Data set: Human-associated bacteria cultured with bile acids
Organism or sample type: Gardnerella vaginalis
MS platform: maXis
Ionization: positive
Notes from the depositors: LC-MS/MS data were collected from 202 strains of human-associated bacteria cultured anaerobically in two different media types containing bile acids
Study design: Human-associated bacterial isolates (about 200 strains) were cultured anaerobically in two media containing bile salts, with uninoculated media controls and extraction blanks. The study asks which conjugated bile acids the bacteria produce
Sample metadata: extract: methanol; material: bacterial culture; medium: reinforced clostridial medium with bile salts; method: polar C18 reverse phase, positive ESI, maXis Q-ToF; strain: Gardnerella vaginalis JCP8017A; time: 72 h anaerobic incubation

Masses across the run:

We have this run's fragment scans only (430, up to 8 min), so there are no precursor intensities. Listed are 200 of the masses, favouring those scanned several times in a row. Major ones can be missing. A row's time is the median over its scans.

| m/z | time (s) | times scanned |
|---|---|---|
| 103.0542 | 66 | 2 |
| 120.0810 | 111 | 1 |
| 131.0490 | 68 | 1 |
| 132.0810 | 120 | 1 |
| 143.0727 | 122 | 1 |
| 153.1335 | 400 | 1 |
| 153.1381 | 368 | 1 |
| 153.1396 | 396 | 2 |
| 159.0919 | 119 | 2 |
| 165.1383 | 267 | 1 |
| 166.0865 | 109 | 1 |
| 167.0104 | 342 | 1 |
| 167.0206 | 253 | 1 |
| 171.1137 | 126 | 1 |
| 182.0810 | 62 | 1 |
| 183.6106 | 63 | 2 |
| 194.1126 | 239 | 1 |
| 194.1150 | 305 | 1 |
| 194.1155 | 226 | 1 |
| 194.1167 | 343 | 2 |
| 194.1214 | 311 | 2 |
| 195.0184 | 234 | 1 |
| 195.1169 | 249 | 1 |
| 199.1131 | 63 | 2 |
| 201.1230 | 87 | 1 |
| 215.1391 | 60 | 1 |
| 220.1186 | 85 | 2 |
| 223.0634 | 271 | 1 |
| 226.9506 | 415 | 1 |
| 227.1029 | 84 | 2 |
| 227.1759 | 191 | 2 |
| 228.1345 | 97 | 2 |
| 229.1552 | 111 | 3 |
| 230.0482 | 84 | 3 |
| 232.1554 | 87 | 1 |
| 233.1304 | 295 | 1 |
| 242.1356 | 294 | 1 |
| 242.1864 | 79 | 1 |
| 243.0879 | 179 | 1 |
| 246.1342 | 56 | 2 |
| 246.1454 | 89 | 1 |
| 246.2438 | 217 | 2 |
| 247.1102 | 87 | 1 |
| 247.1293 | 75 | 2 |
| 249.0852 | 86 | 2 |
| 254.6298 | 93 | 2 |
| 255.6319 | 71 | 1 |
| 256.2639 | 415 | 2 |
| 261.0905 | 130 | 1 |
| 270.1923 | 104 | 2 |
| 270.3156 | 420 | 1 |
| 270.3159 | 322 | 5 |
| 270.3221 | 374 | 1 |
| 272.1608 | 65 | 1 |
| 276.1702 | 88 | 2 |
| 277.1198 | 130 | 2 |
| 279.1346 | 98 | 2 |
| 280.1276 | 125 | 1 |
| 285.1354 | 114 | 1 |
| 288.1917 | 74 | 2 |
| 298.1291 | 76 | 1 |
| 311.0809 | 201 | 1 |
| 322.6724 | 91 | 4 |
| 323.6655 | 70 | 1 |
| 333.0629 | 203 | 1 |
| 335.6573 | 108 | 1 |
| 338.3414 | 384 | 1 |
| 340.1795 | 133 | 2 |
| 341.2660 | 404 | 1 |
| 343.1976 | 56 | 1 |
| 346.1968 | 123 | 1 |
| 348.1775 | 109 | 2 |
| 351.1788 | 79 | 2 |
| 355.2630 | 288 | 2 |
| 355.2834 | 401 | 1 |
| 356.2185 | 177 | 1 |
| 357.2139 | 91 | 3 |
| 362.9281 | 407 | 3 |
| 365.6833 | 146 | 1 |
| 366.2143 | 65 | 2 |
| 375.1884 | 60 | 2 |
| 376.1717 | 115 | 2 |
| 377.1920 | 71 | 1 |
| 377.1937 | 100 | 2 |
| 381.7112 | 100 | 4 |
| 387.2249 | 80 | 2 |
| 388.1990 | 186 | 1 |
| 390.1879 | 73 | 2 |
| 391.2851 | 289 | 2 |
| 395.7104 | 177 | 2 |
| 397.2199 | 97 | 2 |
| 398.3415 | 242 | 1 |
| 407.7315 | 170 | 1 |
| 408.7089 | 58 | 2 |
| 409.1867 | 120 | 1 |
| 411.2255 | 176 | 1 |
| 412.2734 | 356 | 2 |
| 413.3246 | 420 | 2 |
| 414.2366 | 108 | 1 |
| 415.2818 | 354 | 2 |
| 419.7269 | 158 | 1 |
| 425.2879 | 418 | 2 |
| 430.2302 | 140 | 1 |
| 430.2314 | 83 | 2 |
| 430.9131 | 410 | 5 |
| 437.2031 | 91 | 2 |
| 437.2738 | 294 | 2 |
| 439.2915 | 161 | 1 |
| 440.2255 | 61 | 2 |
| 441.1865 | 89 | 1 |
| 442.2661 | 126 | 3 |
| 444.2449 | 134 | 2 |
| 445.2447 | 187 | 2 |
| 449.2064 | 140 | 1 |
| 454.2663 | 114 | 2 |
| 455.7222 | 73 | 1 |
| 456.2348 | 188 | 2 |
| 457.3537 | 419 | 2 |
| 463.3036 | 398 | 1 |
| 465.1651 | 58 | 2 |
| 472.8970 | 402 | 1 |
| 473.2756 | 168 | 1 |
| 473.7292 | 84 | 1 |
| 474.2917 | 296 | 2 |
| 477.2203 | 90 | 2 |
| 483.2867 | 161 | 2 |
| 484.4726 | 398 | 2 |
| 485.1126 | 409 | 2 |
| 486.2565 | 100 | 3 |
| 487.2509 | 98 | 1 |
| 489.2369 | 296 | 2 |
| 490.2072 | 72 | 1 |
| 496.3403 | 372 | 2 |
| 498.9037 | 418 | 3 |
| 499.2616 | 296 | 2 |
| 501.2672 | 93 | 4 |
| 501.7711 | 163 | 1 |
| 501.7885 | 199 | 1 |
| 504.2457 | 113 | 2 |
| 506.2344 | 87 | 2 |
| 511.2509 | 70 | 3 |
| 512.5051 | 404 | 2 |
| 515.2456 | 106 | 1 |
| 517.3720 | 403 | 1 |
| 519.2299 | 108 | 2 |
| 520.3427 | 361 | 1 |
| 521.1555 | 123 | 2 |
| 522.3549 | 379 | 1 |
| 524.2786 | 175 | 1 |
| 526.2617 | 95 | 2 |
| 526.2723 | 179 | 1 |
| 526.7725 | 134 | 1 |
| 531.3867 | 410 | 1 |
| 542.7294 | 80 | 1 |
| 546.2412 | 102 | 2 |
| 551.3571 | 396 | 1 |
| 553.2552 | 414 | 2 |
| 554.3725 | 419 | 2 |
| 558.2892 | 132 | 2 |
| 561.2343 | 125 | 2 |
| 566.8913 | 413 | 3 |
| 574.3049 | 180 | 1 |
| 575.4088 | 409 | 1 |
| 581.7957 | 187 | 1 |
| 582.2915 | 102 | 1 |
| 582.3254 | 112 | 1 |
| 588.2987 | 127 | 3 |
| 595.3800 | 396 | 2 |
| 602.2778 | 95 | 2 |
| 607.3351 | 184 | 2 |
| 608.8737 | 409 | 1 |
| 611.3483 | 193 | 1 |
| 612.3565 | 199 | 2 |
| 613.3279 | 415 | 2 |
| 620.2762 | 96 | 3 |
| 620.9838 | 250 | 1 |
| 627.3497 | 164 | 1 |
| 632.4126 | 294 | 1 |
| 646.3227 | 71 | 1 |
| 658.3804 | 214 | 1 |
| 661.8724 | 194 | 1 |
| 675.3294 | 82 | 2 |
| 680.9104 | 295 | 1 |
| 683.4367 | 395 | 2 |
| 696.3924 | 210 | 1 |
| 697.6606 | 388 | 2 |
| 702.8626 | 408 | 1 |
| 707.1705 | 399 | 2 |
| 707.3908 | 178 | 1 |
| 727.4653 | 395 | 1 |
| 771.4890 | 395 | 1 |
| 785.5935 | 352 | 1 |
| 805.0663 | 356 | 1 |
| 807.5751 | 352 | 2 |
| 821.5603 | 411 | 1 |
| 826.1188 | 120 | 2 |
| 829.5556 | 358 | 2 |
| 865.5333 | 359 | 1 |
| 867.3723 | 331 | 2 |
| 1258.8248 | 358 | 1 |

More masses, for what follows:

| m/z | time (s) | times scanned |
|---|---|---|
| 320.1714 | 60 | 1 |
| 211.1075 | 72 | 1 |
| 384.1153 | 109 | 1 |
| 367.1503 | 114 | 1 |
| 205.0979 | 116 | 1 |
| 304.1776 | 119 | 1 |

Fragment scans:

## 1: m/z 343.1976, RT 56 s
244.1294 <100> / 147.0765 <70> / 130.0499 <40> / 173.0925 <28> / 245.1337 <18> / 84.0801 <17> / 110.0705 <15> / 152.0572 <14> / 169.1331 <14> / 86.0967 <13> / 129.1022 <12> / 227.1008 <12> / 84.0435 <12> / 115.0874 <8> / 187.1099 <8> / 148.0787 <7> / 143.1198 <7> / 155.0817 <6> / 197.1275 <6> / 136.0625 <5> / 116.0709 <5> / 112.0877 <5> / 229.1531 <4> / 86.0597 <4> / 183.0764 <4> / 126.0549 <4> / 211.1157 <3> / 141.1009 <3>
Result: Tentatively Val-Pro-Gln, CC(C)C(N)C(=O)N1CCCC1C(=O)NC(CCC(N)=O)C(=O)O or a related isomer (C15H26N4O5, [M+H]+).
Annotated peaks:
  84.0435: C4H6NO+
  84.0801: C5H10N+
  86.0597: C4H8NO+
  86.0967: C5H12N+
  110.0705: C5H8N3+
  112.0877: C5H10N3+
  115.0874: C5H11N2O+
  116.0709: C5H10NO2+
  129.1022: C6H13N2O+
  130.0499: C5H8NO3+
  147.0765: C5H11N2O3+
  152.0572: C7H8N2O2+•
  155.0817: C7H11N2O2+
  169.1331: C9H17N2O+
  173.0925: C7H13N2O3+
  197.1275: C10H17N2O2+
  244.1294: C10H18N3O4+

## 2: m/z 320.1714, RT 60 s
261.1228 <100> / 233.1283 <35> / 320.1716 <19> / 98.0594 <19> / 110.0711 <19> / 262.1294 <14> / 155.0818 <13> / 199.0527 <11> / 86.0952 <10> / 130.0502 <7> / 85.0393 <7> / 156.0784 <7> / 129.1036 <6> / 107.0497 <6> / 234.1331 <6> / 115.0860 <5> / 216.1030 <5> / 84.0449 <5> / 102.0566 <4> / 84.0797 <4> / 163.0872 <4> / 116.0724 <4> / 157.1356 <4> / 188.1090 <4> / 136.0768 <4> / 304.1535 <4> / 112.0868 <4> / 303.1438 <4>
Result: Tentatively N=C(N)NCCCC1NC(=O)C(Cc2ccc(O)cc2)NC1=O or a related isomer (C15H21N5O3, [M+H]+).
Annotated peaks:
  84.0449: C4H6NO+
  85.0393: C3H5N2O+
  98.0594: C5H8NO+
  107.0497: C7H7O+
  110.0711: C5H8N3+
  115.0860: C5H11N2O+
  130.0502: C5H8NO3+
  155.0818: C7H11N2O2+
  163.0872: C9H11N2O+
  216.1030: C13H14NO2+
  233.1283: C13H17N2O2+
  261.1228: C14H17N2O3+
  262.1294: C12H16N5O2+
  320.1716: C15H22N5O3+ precursor

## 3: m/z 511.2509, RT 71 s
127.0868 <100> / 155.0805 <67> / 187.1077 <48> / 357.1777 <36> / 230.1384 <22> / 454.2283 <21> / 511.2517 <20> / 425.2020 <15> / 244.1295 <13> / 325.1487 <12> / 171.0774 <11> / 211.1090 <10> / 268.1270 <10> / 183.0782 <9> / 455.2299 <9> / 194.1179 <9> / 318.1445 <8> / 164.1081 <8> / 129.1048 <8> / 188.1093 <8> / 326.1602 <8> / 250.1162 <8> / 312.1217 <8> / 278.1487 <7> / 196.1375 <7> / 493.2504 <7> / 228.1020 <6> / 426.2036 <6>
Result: Tentatively CC(NC(=O)C1CCCN1C(=O)CNC(=O)C1CC(O)CN1C(=O)C1CCCN1C(=O)CN)C(=O)O or a related isomer (C22H34N6O8, [M+H]+).
Annotated peaks:
  127.0868: C6H11N2O+
  155.0805: C5H9N5O+•
  171.0774: C7H11N2O3+
  187.1077: C8H15N2O3+
  194.1179: C11H16NO2+
  228.1020: C14H14NO2+
  230.1384: C11H20NO4+
  244.1295: C10H18N3O4+
  318.1445: C16H20N3O4+
  326.1602: C16H24NO6+
  357.1777: C15H25N4O6+
  425.2020: C19H29N4O7+
  454.2283: C20H32N5O7+
  511.2517: C22H35N6O8+ precursor

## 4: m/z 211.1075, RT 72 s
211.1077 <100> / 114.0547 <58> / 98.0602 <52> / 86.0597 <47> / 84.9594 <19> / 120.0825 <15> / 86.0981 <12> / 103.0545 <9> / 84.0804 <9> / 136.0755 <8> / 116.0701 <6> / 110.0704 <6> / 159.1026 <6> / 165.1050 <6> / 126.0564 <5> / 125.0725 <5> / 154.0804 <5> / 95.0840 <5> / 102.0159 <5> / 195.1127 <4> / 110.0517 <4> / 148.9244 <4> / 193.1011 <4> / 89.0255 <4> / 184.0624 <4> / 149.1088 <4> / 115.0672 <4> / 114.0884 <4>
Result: Tentatively Cyclic-Pro-hyp, O=C1C2CC(O)CN2C(=O)C2CCCN12 or a related isomer (C10H14N2O3, [M+H]+).
Annotated peaks:
  84.0804: C5H10N+
  86.0597: C4H8NO+
  98.0602: C5H8NO+
  103.0545: C8H7+
  114.0547: C5H8NO2+
  116.0701: C5H10NO2+
  136.0755: C8H10NO+
  211.1077: C10H15N2O3+ precursor

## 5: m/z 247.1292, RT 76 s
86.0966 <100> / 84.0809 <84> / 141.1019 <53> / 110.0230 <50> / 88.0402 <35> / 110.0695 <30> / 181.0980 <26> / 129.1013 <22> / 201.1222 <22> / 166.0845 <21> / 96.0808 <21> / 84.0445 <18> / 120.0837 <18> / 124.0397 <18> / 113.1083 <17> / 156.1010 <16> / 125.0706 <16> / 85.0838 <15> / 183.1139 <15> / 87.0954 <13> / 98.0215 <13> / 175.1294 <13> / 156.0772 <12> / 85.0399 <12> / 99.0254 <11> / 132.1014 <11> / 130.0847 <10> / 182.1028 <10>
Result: [M+H]+ of C10H18N2O5; probably aspartylleucine, CC(C)CC(NC(=O)C(N)CC(=O)O)C(=O)O or a near isomer.
Structure candidates for C10H18N2O5 [M+H]+, most likely first:
  aspartylleucine, CC(C)CC(NC(=O)C(N)CC(=O)O)C(=O)O: 0.36
  Asp-Ile, CCC(C)C(NC(=O)C(N)CC(=O)O)C(=O)O: 0.04
  other: 0.60
Annotated peaks:
  84.0445: C4H6NO+
  84.0809: C5H10N+
  85.0399: C3H5N2O+
  86.0966: C5H12N+
  88.0402: C3H6NO2+
  96.0808: C6H10N+
  110.0230: C5H4NO2+
  113.1083: C6H13N2+
  124.0397: C6H6NO2+
  125.0706: C6H9N2O+
  129.1013: C6H13N2O+
  132.1014: C6H14NO2+
  141.1019: C7H13N2O+
  156.1010: C8H14NO2+
  181.0980: C9H13N2O2+
  201.1222: C9H17N2O3+

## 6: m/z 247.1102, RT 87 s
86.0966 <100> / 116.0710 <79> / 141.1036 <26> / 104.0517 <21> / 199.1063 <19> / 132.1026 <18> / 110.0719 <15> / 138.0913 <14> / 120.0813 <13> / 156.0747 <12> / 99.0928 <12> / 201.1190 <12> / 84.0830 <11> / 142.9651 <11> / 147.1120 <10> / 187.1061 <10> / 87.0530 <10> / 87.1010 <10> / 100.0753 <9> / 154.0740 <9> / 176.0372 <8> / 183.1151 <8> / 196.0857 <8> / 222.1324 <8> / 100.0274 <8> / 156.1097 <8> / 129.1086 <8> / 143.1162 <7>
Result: Tentatively Methionylproline, CSCCC(N)C(=O)N1CCCC1C(=O)O or a related isomer (C10H18N2O3S, [M+H]+). A better scan would help confirm this.
Annotated peaks:
  86.0966: C5H12N+
  100.0753: C5H10NO+
  116.0710: C5H10NO2+
  120.0813: C8H10N+
  132.1026: C6H14NO2+
  138.0913: C8H12NO+
  147.1120: C6H15N2O2+
  176.0372: C6H10NO3S+

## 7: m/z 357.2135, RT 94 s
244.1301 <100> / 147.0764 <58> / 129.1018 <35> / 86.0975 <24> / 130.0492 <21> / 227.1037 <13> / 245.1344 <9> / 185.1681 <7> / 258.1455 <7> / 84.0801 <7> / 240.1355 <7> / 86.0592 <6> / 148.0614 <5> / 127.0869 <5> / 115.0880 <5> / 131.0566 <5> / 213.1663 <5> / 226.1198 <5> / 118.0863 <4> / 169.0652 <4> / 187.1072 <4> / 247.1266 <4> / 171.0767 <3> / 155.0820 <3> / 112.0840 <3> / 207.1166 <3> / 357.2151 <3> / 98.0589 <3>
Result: Tentatively Ile-Pro-Gln, CCC(C)C(N)C(=O)N1CCCC1C(=O)NC(CCC(N)=O)C(=O)O or a related isomer (C16H28N4O5, [M+H]+).
Structure candidates for C16H28N4O5 [M+H]+, most likely first:
  Ile-Pro-Gln, CCC(C)C(N)C(=O)N1CCCC1C(=O)NC(CCC(N)=O)C(=O)O: 0.38
  Leu-Pro-Gln, CC(C)CC(N)C(=O)N1CCCC1C(=O)NC(CCC(N)=O)C(=O)O: 0.20
  other: 0.42
Annotated peaks:
  84.0801: C5H10N+
  86.0592: C4H8NO+
  118.0863: C5H12NO2+
  127.0869: C6H11N2O+
  129.1018: C6H13N2O+
  130.0492: C5H8NO3+
  147.0764: C5H11N2O3+
  148.0614: C5H10NO4+
  169.0652: C12H9O+
  187.1072: C8H15N2O3+
  227.1037: C10H15N2O4+
  244.1301: C10H18N3O4+
  258.1455: C11H20N3O4+
  357.2151: C16H29N4O5+ precursor

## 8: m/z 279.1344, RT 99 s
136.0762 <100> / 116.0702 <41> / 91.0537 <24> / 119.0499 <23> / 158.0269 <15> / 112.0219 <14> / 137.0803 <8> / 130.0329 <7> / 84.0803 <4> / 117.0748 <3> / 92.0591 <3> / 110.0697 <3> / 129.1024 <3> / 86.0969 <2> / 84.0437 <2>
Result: Level 3: C14H18N2O4 | [M+H]+ | tyrosyl-proline or isomer | NC(Cc1ccc(O)cc1)C(=O)N1CCCC1C(=O)O.
Annotated peaks:
  84.0437: C4H6NO+
  84.0803: C5H10N+
  86.0969: C5H12N+
  91.0537: C7H7+
  116.0702: C5H10NO2+
  119.0499: C8H7O+
  136.0762: C8H10NO+

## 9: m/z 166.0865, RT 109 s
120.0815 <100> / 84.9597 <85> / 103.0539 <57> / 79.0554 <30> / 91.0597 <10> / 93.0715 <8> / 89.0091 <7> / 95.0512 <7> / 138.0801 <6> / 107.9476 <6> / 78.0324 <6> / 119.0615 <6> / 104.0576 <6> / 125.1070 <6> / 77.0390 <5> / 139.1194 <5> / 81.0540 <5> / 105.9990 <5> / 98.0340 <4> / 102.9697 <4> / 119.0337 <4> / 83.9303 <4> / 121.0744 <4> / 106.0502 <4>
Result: Likely Phenylalanine, NC(Cc1ccccc1)C(=O)O (C9H11NO2, [M+H]+). A better scan would help confirm this.
Structure candidates for C9H11NO2 [M+H]+, most likely first:
  Phenylalanine, NC(Cc1ccccc1)C(=O)O: 0.81
  other: 0.19
Annotated peaks:
  77.0390: C6H5+ phenyl
  103.0539: C8H7+
  120.0815: C8H10N+ phenylalanine immonium

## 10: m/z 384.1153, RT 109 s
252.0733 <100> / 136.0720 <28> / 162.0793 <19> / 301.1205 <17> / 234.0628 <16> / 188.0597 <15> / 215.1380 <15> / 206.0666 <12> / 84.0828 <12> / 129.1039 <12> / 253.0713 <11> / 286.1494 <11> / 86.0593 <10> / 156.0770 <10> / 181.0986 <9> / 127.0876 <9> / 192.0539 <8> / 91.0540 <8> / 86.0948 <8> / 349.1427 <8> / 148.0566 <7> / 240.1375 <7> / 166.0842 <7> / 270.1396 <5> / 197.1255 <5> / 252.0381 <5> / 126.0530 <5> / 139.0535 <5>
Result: [M+H]+ of C14H17N5O8; probably S-N6-succinyladenosine, O=C(O)CC(Nc1ncnc2c1ncn2C1OC(CO)C(O)C1O)C(=O)O or a near isomer. Likely class: Purine nucleosides.
Structure candidates for C14H17N5O8 [M+H]+, most likely first:
  S-N6-succinyladenosine, O=C(O)CC(Nc1ncnc2c1ncn2C1OC(CO)C(O)C1O)C(=O)O: 0.45
  other: 0.55
Annotated peaks:
  86.0593: C4H8NO+
  91.0540: C7H7+
  136.0720: C3H10N3O3+
  139.0535: C11H7+
  156.0770: C6H10N3O2+
  162.0793: C9H10N2O+•
  234.0628: C9H8N5O3+
  252.0733: C9H10N5O4+

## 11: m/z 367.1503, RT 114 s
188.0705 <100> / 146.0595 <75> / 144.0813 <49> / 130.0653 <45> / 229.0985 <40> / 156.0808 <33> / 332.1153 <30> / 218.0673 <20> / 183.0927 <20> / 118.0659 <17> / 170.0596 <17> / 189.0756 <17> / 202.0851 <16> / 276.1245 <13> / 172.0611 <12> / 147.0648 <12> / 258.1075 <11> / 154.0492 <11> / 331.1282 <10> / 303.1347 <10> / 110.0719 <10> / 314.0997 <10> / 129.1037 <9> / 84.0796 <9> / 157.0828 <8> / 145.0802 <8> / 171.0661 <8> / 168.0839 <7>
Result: Formula C17H22N2O7, ion [M+H]+. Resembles 1-beta-D-Glucopyranosyl-L-tryptophan (OC1C(O)C(O)C(CO)OC1n1cc(CC(N)C(=O)O)c2ccccc21) but not peak for peak; possibly an isomer.
Annotated peaks:
  118.0659: C8H8N+
  130.0653: C9H8N+
  144.0813: C10H10N+
  146.0595: C9H8NO+
  154.0492: C7H8NO3+
  156.0808: C11H10N+
  170.0596: C11H8NO+
  172.0611: C7H10NO4+
  183.0927: C12H11N2+
  188.0705: C11H10NO2+
  202.0851: C12H12NO2+
  218.0673: C11H10N2O3+•
  276.1245: C15H18NO4+
  303.1347: C16H19N2O4+

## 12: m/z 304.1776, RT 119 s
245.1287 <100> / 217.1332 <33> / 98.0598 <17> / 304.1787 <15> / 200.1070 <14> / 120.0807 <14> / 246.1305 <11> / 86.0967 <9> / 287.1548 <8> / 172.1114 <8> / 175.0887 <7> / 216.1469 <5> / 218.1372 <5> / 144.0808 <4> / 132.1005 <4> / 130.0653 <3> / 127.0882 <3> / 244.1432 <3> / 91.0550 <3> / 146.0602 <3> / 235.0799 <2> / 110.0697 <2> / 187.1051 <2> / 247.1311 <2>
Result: [M+H]+ of C15H21N5O2; probably N=C(N)NCCCC1NC(=O)C(Cc2ccccc2)NC1=O or a near isomer. Likely class: Carboxylic acids and derivatives.
Annotated peaks:
  86.0967: C5H12N+
  98.0598: C5H8NO+
  120.0807: C8H10N+
  172.1114: C12H14N+
  200.1070: C13H14NO+
  217.1332: C13H17N2O+
  245.1287: C14H17N2O2+
  304.1787: C15H22N5O2+ precursor

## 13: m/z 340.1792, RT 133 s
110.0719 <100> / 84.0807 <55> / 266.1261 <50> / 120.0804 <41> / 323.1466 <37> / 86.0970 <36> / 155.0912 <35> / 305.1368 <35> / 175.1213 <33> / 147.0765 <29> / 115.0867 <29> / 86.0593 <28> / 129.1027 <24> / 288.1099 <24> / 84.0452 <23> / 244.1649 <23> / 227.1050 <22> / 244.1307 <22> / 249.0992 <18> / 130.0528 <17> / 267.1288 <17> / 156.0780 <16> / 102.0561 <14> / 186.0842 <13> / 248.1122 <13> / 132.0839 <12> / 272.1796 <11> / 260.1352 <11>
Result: Tentatively Alogliptin, Cn1c(=O)cc(N2CCCC(N)C2)n(Cc2ccccc2C#N)c1=O or a related isomer (C18H21N5O2, [M+H]+). A better scan would help confirm this.
Structure candidates for C18H21N5O2 [M+H]+, most likely first:
  Alogliptin, Cn1c(=O)cc(N2CCCC(N)C2)n(Cc2ccccc2C#N)c1=O: 0.30
  other: 0.70
Annotated peaks:
  84.0452: C4H6NO+
  84.0807: C5H10N+
  86.0593: C4H8NO+
  86.0970: C5H12N+
  110.0719: C5H8N3+
  115.0867: C5H11N2O+
  120.0804: C8H10N+
  129.1027: C6H13N2O+
  130.0528: C8H6N2+•
  227.1050: C13H13N3O+•
  244.1307: C13H16N4O+•

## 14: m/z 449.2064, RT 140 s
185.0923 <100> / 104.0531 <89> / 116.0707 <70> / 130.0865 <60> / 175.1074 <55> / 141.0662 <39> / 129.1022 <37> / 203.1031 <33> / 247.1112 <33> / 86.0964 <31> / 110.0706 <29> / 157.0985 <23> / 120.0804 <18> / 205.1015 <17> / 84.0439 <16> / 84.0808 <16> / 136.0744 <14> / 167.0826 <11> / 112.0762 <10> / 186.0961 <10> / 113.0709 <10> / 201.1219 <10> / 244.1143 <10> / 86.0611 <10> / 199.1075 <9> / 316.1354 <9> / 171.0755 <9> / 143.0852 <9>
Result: Tentatively CSCCC(NC(=O)C(NC(=O)C(N)C(C)O)C(C)O)C(=O)N1CCCC1C(=O)O or a related isomer (C18H32N4O7S, [M+H]+). Likely class: Carboxylic acids and derivatives.
Annotated peaks:
  84.0439: C4H6NO+
  84.0808: C5H10N+
  86.0964: C5H12N+
  104.0531: C4H10NS+
  110.0706: C5H8N3+
  112.0762: C6H10NO+
  113.0709: C5H9N2O+
  116.0707: C5H10NO2+
  120.0804: C8H10N+
  129.1022: C6H13N2O+
  130.0865: C6H12NO2+
  136.0744: C6H8N4+•
  141.0662: C6H9N2O2+
  143.0852: C11H11+
  171.0755: C7H11N2O3+
  175.1074: C7H15N2O3+
  185.0923: C8H13N2O3+
  199.1075: C9H15N2O3+
  203.1031: C8H15N2O4+
  247.1112: C10H19N2O3S+

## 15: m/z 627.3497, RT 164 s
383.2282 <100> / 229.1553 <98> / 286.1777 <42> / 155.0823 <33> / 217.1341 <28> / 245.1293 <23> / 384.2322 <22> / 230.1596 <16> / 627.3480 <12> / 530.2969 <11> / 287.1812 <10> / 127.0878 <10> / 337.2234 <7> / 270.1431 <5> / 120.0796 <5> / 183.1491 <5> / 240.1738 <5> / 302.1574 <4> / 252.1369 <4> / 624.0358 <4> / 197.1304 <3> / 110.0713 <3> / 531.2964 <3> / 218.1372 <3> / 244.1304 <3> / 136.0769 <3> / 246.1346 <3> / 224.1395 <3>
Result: [M+H]+ of C32H46N6O7; probably Isoleucine, L-prolyl-phenylalanyl-prolylglycyl-prolyl-, CCC(C)C(NC(=O)C1CCCN1C(=O)CNC(=O)C1CCCN1C(=O)C(Cc1ccccc1)NC(=O)C1CCCN1)C(=O)O or a near isomer. Likely class: Polypeptides.
Annotated peaks:
  155.0823: C7H11N2O2+
  183.1491: C10H19N2O+
  217.1341: C13H17N2O+
  229.1553: C11H21N2O3+
  240.1738: C17H22N+
  245.1293: C14H17N2O2+
  383.2282: C18H31N4O5+
  530.2969: C27H40N5O6+
  627.3480: C32H47N6O7+ precursor

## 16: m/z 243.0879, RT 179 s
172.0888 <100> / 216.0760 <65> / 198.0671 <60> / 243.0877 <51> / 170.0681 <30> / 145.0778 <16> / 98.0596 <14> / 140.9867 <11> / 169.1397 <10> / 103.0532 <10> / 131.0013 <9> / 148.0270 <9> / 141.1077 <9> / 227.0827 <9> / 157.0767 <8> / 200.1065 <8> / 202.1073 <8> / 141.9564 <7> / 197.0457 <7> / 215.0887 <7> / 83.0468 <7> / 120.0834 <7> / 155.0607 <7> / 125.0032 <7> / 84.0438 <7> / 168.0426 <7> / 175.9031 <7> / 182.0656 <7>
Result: [M+H]+ of C12H10N4O2; best candidate, uncertain: lumichrome, Cc1cc2nc3[nH]c(=O)[nH]c(=O)c3nc2cc1C.

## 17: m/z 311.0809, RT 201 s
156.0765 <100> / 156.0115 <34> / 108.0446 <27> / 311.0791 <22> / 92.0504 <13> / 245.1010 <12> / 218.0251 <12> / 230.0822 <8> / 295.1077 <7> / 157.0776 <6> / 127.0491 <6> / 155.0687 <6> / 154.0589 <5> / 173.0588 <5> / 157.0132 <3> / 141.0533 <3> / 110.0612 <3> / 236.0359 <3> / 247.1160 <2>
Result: Likely Sulfadimethoxine, COc1cc(NS(=O)(=O)c2ccc(N)cc2)nc(OC)n1 (C12H14N4O4S, [M+H]+). Likely class: Benzene and substituted derivatives.
Structure candidates for C12H14N4O4S [M+H]+, most likely first:
  Sulfadimethoxine, COc1cc(NS(=O)(=O)c2ccc(N)cc2)nc(OC)n1: 0.77
  sulphamoprine, COc1cc(OC)nc(NS(=O)(=O)c2ccc(N)cc2)n1: 0.09
  Sulfadoxine, COc1ncnc(NS(=O)(=O)c2ccc(N)cc2)c1OC: 0.05
  other: 0.09
Annotated peaks:
  92.0504: C6H6N+ (*c1ccc(N)cc1)
  108.0446: C6H6NO+
  156.0115: C6H6NO2S+ (*S(=O)(=O)c1ccc(N)cc1)
  156.0765: C6H10N3O2+ (*Nc1cc(OC)nc(OC)n1)
  218.0251: C9H6N4OS+•
  311.0791: C12H15N4O4S+ precursor

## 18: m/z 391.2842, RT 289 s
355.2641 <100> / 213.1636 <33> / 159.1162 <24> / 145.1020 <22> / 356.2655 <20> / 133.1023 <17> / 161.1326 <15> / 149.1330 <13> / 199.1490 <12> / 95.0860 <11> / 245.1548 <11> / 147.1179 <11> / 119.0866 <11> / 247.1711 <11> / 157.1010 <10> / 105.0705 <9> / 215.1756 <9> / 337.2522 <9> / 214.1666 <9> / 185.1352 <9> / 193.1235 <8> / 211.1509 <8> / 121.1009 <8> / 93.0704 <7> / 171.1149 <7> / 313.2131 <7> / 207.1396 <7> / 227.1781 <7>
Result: cholic acid, C24H40O5, [M+H-H2O]+, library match (level 2). SMILES C1CC2(C)C(CC1O)CC(O)C1C2CC(O)C2(C)C(C(C)CCC(=O)O)CCC12 Alternative with the same formula: CC(CCC(=O)O)C1CCC2(O)C3C(O)CC4CC(O)CCC4(C)C3CCC12C. Compound class: Lipids and lipid-like molecules > Steroids and steroid derivatives.
Annotated peaks:
  95.0860: C7H11+
  105.0705: C8H9+
  121.1009: C9H13+
  145.1020: C11H13+
  149.1330: C11H17+
  157.1010: C12H13+
  159.1162: C12H15+
  161.1326: C12H17+
  199.1490: C15H19+
  213.1636: C16H21+
  227.1781: C17H23+
  245.1548: C16H21O2+
  337.2522: C24H33O+
  355.2641: C24H35O2+

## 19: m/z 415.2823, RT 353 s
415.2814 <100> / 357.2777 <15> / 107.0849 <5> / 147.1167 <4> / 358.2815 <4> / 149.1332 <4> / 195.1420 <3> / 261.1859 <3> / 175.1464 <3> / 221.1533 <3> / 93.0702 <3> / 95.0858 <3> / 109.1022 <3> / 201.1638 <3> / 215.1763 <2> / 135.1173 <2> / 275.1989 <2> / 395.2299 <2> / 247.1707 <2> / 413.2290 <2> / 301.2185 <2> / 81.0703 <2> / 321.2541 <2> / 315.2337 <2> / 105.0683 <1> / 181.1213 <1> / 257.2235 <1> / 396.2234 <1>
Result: [M+Na]+ of C24H40O4. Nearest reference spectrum ChenoDeoxyCholic acid, CC(CCC(=O)O)C1CCC2C3C(O)CC4CC(O)CCC4(C)C3CCC12C; the fit is partial, so an isomer is as likely. Alternative with the same formula: Deoxycholic acid (CC(CCC(=O)O)C1CCC2C3CCC4CC(O)CCC4(C)C3CC(O)C12C). Class: Lipids and lipid-like molecules / Steroids and steroid derivatives.
Annotated peaks:
  107.0849: C8H11+
  135.1173: C10H15+
  147.1167: C11H15+
  149.1332: C11H17+
  181.1213: C11H17O2+
  201.1638: C15H21+
  221.1533: C14H21O2+
  247.1707: C16H23O2+
  261.1859: C17H25O2+
  415.2814: C24H40NaO4+ precursor

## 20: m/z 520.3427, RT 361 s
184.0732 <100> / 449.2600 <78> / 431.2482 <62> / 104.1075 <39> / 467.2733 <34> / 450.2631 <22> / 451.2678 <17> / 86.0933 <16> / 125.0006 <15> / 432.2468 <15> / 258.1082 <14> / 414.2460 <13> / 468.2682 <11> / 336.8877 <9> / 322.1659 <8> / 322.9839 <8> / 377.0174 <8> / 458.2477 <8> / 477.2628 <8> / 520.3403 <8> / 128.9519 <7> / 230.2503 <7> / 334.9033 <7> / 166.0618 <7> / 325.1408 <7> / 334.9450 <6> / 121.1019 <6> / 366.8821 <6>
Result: Lipid: LPC 18:2 (C26H50NO7P, [M+H]+).
Annotated peaks:
  104.1075: C5H14NO+
  121.1019: C9H13+
  125.0006: C2H6O4P+
  166.0618: C5H13NO3P+
  184.0732: C5H15NO4P+
  325.1408: C13H26O7P+
  520.3403: C26H51NO7P+ precursor

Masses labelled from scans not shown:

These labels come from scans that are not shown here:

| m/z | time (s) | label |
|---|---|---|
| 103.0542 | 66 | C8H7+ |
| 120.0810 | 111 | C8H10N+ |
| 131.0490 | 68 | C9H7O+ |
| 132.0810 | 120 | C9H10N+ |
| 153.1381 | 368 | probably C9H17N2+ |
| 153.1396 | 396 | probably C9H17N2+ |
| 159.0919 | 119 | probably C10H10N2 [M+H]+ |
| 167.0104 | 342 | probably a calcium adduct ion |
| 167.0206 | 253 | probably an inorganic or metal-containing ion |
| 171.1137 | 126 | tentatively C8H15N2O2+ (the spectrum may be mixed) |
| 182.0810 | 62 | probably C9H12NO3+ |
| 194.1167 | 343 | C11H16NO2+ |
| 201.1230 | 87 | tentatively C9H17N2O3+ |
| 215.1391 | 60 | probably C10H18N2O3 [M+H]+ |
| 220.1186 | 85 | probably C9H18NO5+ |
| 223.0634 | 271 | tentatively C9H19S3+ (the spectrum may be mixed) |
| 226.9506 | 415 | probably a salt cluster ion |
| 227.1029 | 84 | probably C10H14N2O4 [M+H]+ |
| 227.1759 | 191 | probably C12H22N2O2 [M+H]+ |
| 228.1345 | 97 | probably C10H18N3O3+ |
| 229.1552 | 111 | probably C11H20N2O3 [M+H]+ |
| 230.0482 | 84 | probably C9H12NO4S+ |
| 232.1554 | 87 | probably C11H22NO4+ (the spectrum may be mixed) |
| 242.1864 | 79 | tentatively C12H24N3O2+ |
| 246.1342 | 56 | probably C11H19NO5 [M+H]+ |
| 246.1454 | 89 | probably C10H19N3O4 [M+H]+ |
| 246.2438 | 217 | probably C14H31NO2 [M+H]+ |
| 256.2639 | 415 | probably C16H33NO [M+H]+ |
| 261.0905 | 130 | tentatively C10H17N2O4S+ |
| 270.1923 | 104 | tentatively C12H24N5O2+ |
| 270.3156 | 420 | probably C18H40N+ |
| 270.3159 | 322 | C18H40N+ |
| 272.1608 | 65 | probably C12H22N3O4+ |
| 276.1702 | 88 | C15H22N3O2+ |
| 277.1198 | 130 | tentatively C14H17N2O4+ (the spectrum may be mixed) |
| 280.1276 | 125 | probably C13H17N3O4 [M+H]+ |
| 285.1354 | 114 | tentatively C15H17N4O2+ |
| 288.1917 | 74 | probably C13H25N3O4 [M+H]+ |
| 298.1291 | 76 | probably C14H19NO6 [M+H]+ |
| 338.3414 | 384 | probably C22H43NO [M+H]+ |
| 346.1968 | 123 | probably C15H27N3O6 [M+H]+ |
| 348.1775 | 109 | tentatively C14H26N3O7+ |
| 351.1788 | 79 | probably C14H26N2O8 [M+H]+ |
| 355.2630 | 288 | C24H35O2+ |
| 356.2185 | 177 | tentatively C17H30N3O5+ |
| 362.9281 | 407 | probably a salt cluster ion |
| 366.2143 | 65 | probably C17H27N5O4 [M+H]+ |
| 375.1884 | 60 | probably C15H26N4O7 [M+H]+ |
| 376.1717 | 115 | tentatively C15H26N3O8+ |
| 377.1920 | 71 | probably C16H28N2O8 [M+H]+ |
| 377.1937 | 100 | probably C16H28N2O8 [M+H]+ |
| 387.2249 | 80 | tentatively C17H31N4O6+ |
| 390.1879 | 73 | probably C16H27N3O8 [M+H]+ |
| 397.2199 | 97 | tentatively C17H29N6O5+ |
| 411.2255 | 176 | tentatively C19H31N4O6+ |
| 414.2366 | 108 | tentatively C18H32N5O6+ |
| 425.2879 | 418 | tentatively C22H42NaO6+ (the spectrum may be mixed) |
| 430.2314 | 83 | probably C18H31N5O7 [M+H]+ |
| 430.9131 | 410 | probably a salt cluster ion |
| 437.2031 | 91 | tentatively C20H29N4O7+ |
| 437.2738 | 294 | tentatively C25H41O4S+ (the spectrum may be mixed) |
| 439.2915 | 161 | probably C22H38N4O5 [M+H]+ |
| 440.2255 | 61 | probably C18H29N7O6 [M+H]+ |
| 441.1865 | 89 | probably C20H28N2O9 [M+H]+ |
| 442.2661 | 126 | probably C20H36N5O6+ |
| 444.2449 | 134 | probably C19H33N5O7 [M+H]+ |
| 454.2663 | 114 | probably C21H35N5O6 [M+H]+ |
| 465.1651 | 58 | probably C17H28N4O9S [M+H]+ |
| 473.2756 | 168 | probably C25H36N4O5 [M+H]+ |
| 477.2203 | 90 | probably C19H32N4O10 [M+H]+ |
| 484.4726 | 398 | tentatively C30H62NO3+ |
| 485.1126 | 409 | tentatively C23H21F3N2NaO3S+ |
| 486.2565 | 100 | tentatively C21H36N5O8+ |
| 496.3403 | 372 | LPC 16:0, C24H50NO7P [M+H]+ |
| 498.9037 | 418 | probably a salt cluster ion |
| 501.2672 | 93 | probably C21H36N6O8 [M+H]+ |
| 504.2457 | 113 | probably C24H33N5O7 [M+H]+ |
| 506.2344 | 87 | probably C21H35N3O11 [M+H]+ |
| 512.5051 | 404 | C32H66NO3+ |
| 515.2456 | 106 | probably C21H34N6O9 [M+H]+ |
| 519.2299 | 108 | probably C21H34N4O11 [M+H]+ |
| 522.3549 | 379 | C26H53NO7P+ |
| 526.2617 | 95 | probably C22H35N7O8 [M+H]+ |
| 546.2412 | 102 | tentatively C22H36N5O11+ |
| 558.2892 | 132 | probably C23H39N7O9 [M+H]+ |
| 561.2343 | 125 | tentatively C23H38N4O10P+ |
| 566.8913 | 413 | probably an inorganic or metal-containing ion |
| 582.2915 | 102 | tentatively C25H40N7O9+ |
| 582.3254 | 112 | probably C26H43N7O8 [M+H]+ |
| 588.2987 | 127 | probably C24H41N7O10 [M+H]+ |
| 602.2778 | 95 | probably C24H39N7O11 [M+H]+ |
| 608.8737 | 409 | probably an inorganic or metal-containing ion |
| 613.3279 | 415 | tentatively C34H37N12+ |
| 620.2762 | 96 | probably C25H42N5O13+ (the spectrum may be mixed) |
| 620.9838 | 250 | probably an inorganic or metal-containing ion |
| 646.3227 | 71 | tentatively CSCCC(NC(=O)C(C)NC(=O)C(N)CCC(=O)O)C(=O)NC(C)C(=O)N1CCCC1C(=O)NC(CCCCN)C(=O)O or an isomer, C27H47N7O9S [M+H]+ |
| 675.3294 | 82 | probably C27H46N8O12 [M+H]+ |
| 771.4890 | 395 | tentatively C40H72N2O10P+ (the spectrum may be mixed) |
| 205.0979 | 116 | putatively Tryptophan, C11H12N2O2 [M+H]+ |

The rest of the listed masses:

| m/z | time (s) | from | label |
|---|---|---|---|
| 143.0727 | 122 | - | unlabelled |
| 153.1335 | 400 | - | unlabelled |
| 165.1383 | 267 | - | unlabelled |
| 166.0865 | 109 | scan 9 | likely Phenylalanine, C9H11NO2 [M+H]+ |
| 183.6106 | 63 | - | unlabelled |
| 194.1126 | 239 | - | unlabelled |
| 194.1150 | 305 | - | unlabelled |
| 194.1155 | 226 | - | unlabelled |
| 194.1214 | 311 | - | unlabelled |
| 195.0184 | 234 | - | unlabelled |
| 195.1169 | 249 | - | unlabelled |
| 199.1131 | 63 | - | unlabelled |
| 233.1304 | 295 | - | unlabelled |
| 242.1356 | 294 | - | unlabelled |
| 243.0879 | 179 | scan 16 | tentatively lumichrome, C12H10N4O2 [M+H]+ |
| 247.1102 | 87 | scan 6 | tentatively Methionylproline or an isomer, C10H18N2O3S [M+H]+ |
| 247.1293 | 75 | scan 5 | likely aspartylleucine or an isomer, C10H18N2O5 [M+H]+ |
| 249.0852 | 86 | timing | probably [M+Na]+ of the molecule that gives 227.1029 (C10H14N2O4) |
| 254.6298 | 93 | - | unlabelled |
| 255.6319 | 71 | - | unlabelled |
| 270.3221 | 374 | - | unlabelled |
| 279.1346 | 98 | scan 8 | tentatively tyrosyl-proline or an isomer, C14H18N2O4 [M+H]+ |
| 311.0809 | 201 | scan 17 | likely Sulfadimethoxine, C12H14N4O4S [M+H]+, often an added standard |
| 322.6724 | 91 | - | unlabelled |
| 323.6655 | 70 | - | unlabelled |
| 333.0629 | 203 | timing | probably [M+Na]+ of the molecule that gives 311.0809 (likely Sulfadimethoxine), often an added standard |
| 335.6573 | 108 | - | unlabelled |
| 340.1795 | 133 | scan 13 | tentatively Alogliptin or an isomer, C18H21N5O2 [M+H]+ |
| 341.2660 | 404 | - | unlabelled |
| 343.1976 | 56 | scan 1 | tentatively Val-Pro-Gln or an isomer, C15H26N4O5 [M+H]+ |
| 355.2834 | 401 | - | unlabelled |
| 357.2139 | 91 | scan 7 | tentatively Ile-Pro-Gln or an isomer, C16H28N4O5 [M+H]+ |
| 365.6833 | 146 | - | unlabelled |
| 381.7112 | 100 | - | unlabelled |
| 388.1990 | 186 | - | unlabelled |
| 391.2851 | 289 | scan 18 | putatively cholic acid or an isomer, C24H40O5 [M+H-H2O]+ |
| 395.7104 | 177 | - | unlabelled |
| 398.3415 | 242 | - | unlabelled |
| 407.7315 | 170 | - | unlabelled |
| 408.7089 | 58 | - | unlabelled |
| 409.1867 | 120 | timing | probably [2M+H]+ of the molecule that gives 205.0979 (putatively Tryptophan) |
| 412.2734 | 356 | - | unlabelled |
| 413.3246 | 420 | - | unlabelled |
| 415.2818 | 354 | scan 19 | tentatively ChenoDeoxyCholic acid or an isomer, C24H40O4 [M+Na]+ |
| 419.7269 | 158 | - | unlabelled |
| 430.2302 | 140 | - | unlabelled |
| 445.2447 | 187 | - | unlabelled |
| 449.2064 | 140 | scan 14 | tentatively CSCCC(NC(=O)C(NC(=O)C(N)C(C)O)C(C)O)C(=O)N1CCCC1C(=O)O or an isomer, C18H32N4O7S [M+H]+ |
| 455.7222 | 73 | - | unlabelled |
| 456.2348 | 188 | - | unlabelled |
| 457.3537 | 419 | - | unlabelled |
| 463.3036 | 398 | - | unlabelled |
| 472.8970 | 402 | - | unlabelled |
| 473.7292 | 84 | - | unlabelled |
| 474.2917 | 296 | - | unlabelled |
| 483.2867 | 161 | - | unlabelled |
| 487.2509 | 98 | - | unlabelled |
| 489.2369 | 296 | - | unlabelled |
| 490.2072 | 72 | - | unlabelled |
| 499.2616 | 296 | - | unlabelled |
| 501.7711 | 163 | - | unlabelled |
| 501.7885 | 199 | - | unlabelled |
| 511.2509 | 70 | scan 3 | tentatively CC(NC(=O)C1CCCN1C(=O)CNC(=O)C1CC(O)CN1C(=O)C1CCCN1C(=O)CN)C(=O)O or an isomer, C22H34N6O8 [M+H]+ |
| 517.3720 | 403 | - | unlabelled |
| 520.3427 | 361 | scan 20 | LPC 18:2, C26H50NO7P [M+H]+ |
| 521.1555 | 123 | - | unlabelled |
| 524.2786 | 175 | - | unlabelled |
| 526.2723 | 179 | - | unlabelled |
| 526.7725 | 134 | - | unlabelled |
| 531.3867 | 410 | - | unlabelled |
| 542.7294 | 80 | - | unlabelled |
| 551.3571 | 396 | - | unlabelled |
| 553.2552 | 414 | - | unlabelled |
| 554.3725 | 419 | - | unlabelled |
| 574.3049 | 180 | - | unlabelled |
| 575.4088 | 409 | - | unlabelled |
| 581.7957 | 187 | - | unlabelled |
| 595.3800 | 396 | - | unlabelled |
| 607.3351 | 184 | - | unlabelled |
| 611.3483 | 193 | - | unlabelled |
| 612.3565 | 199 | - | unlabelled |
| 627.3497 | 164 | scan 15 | likely Isoleucine, L-prolyl-phenylalanyl-prolylglycyl-prolyl- or an isomer, C32H46N6O7 [M+H]+ |
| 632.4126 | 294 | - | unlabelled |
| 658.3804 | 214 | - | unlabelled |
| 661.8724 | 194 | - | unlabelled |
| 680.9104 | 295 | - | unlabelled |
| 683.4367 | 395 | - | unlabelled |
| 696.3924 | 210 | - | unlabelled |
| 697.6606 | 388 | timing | probably [2M+Na]+ of the molecule that gives 338.3414 (C22H43NO) |
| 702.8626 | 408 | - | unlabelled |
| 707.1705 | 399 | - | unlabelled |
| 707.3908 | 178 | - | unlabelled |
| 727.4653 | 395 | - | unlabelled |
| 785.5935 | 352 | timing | probably [2M+H]+ of the molecule that gives 415.2818 (tentatively ChenoDeoxyCholic acid or an isomer) |
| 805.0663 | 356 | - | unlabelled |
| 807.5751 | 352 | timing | probably [2M+Na]+ of the molecule that gives 415.2818 (tentatively ChenoDeoxyCholic acid or an isomer) |
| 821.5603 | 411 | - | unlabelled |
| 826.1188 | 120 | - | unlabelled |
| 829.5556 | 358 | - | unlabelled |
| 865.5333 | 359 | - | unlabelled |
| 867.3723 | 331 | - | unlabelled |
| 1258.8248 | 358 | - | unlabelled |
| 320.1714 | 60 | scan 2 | tentatively N=C(N)NCCCC1NC(=O)C(Cc2ccc(O)cc2)NC1=O or an isomer, C15H21N5O3 [M+H]+ |
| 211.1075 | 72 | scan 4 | tentatively Cyclic-Pro-hyp or an isomer, C10H14N2O3 [M+H]+ |
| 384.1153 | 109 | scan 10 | likely S-N6-succinyladenosine or an isomer, C14H17N5O8 [M+H]+ |
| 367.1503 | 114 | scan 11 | tentatively 1-beta-D-Glucopyranosyl-L-tryptophan or an isomer, C17H22N2O7 [M+H]+ |
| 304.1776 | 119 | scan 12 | likely N=C(N)NCCCC1NC(=O)C(Cc2ccccc2)NC1=O or an isomer, C15H21N5O2 [M+H]+ |

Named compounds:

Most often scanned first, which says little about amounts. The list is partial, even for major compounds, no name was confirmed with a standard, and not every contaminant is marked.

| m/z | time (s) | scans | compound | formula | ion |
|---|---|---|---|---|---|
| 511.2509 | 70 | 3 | tentatively CC(NC(=O)C1CCCN1C(=O)CNC(=O)C1CC(O)CN1C(=O)C1CCCN1C(=O)CN)C(=O)O or an isomer | C22H34N6O8 | [M+H]+ |
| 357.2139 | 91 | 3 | tentatively Ile-Pro-Gln or an isomer | C16H28N4O5 | [M+H]+ |
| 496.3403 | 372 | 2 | LPC 16:0 | C24H50NO7P | [M+H]+ |
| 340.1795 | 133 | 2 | tentatively Alogliptin or an isomer | C18H21N5O2 | [M+H]+ |
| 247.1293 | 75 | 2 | likely aspartylleucine or an isomer | C10H18N2O5 | [M+H]+ |
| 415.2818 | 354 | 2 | tentatively ChenoDeoxyCholic acid or an isomer | C24H40O4 | [M+Na]+ |
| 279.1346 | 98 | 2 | tentatively tyrosyl-proline or an isomer | C14H18N2O4 | [M+H]+ |
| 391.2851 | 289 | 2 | putatively cholic acid or an isomer | C24H40O5 | [M+H-H2O]+ |
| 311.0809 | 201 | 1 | likely Sulfadimethoxine, often an added standard | C12H14N4O4S | [M+H]+ |
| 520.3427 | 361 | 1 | LPC 18:2 | C26H50NO7P | [M+H]+ |
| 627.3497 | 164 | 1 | likely Isoleucine, L-prolyl-phenylalanyl-prolylglycyl-prolyl- or an isomer | C32H46N6O7 | [M+H]+ |
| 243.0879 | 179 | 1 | tentatively lumichrome | C12H10N4O2 | [M+H]+ |
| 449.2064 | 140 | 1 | tentatively CSCCC(NC(=O)C(NC(=O)C(N)C(C)O)C(C)O)C(=O)N1CCCC1C(=O)O or an isomer | C18H32N4O7S | [M+H]+ |
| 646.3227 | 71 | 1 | tentatively CSCCC(NC(=O)C(C)NC(=O)C(N)CCC(=O)O)C(=O)NC(C)C(=O)N1CCCC1C(=O)NC(CCCCN)C(=O)O or an isomer | C27H47N7O9S | [M+H]+ |
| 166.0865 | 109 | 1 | likely Phenylalanine | C9H11NO2 | [M+H]+ |
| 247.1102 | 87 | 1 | tentatively Methionylproline or an isomer | C10H18N2O3S | [M+H]+ |
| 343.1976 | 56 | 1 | tentatively Val-Pro-Gln or an isomer | C15H26N4O5 | [M+H]+ |
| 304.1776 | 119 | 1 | likely N=C(N)NCCCC1NC(=O)C(Cc2ccccc2)NC1=O or an isomer | C15H21N5O2 | [M+H]+ |
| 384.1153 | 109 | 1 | likely S-N6-succinyladenosine or an isomer | C14H17N5O8 | [M+H]+ |
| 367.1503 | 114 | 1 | tentatively 1-beta-D-Glucopyranosyl-L-tryptophan or an isomer | C17H22N2O7 | [M+H]+ |
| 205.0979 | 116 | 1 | putatively Tryptophan | C11H12N2O2 | [M+H]+ |
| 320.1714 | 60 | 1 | tentatively N=C(N)NCCCC1NC(=O)C(Cc2ccc(O)cc2)NC1=O or an isomer | C15H21N5O3 | [M+H]+ |
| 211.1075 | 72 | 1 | tentatively Cyclic-Pro-hyp or an isomer | C10H14N2O3 | [M+H]+ |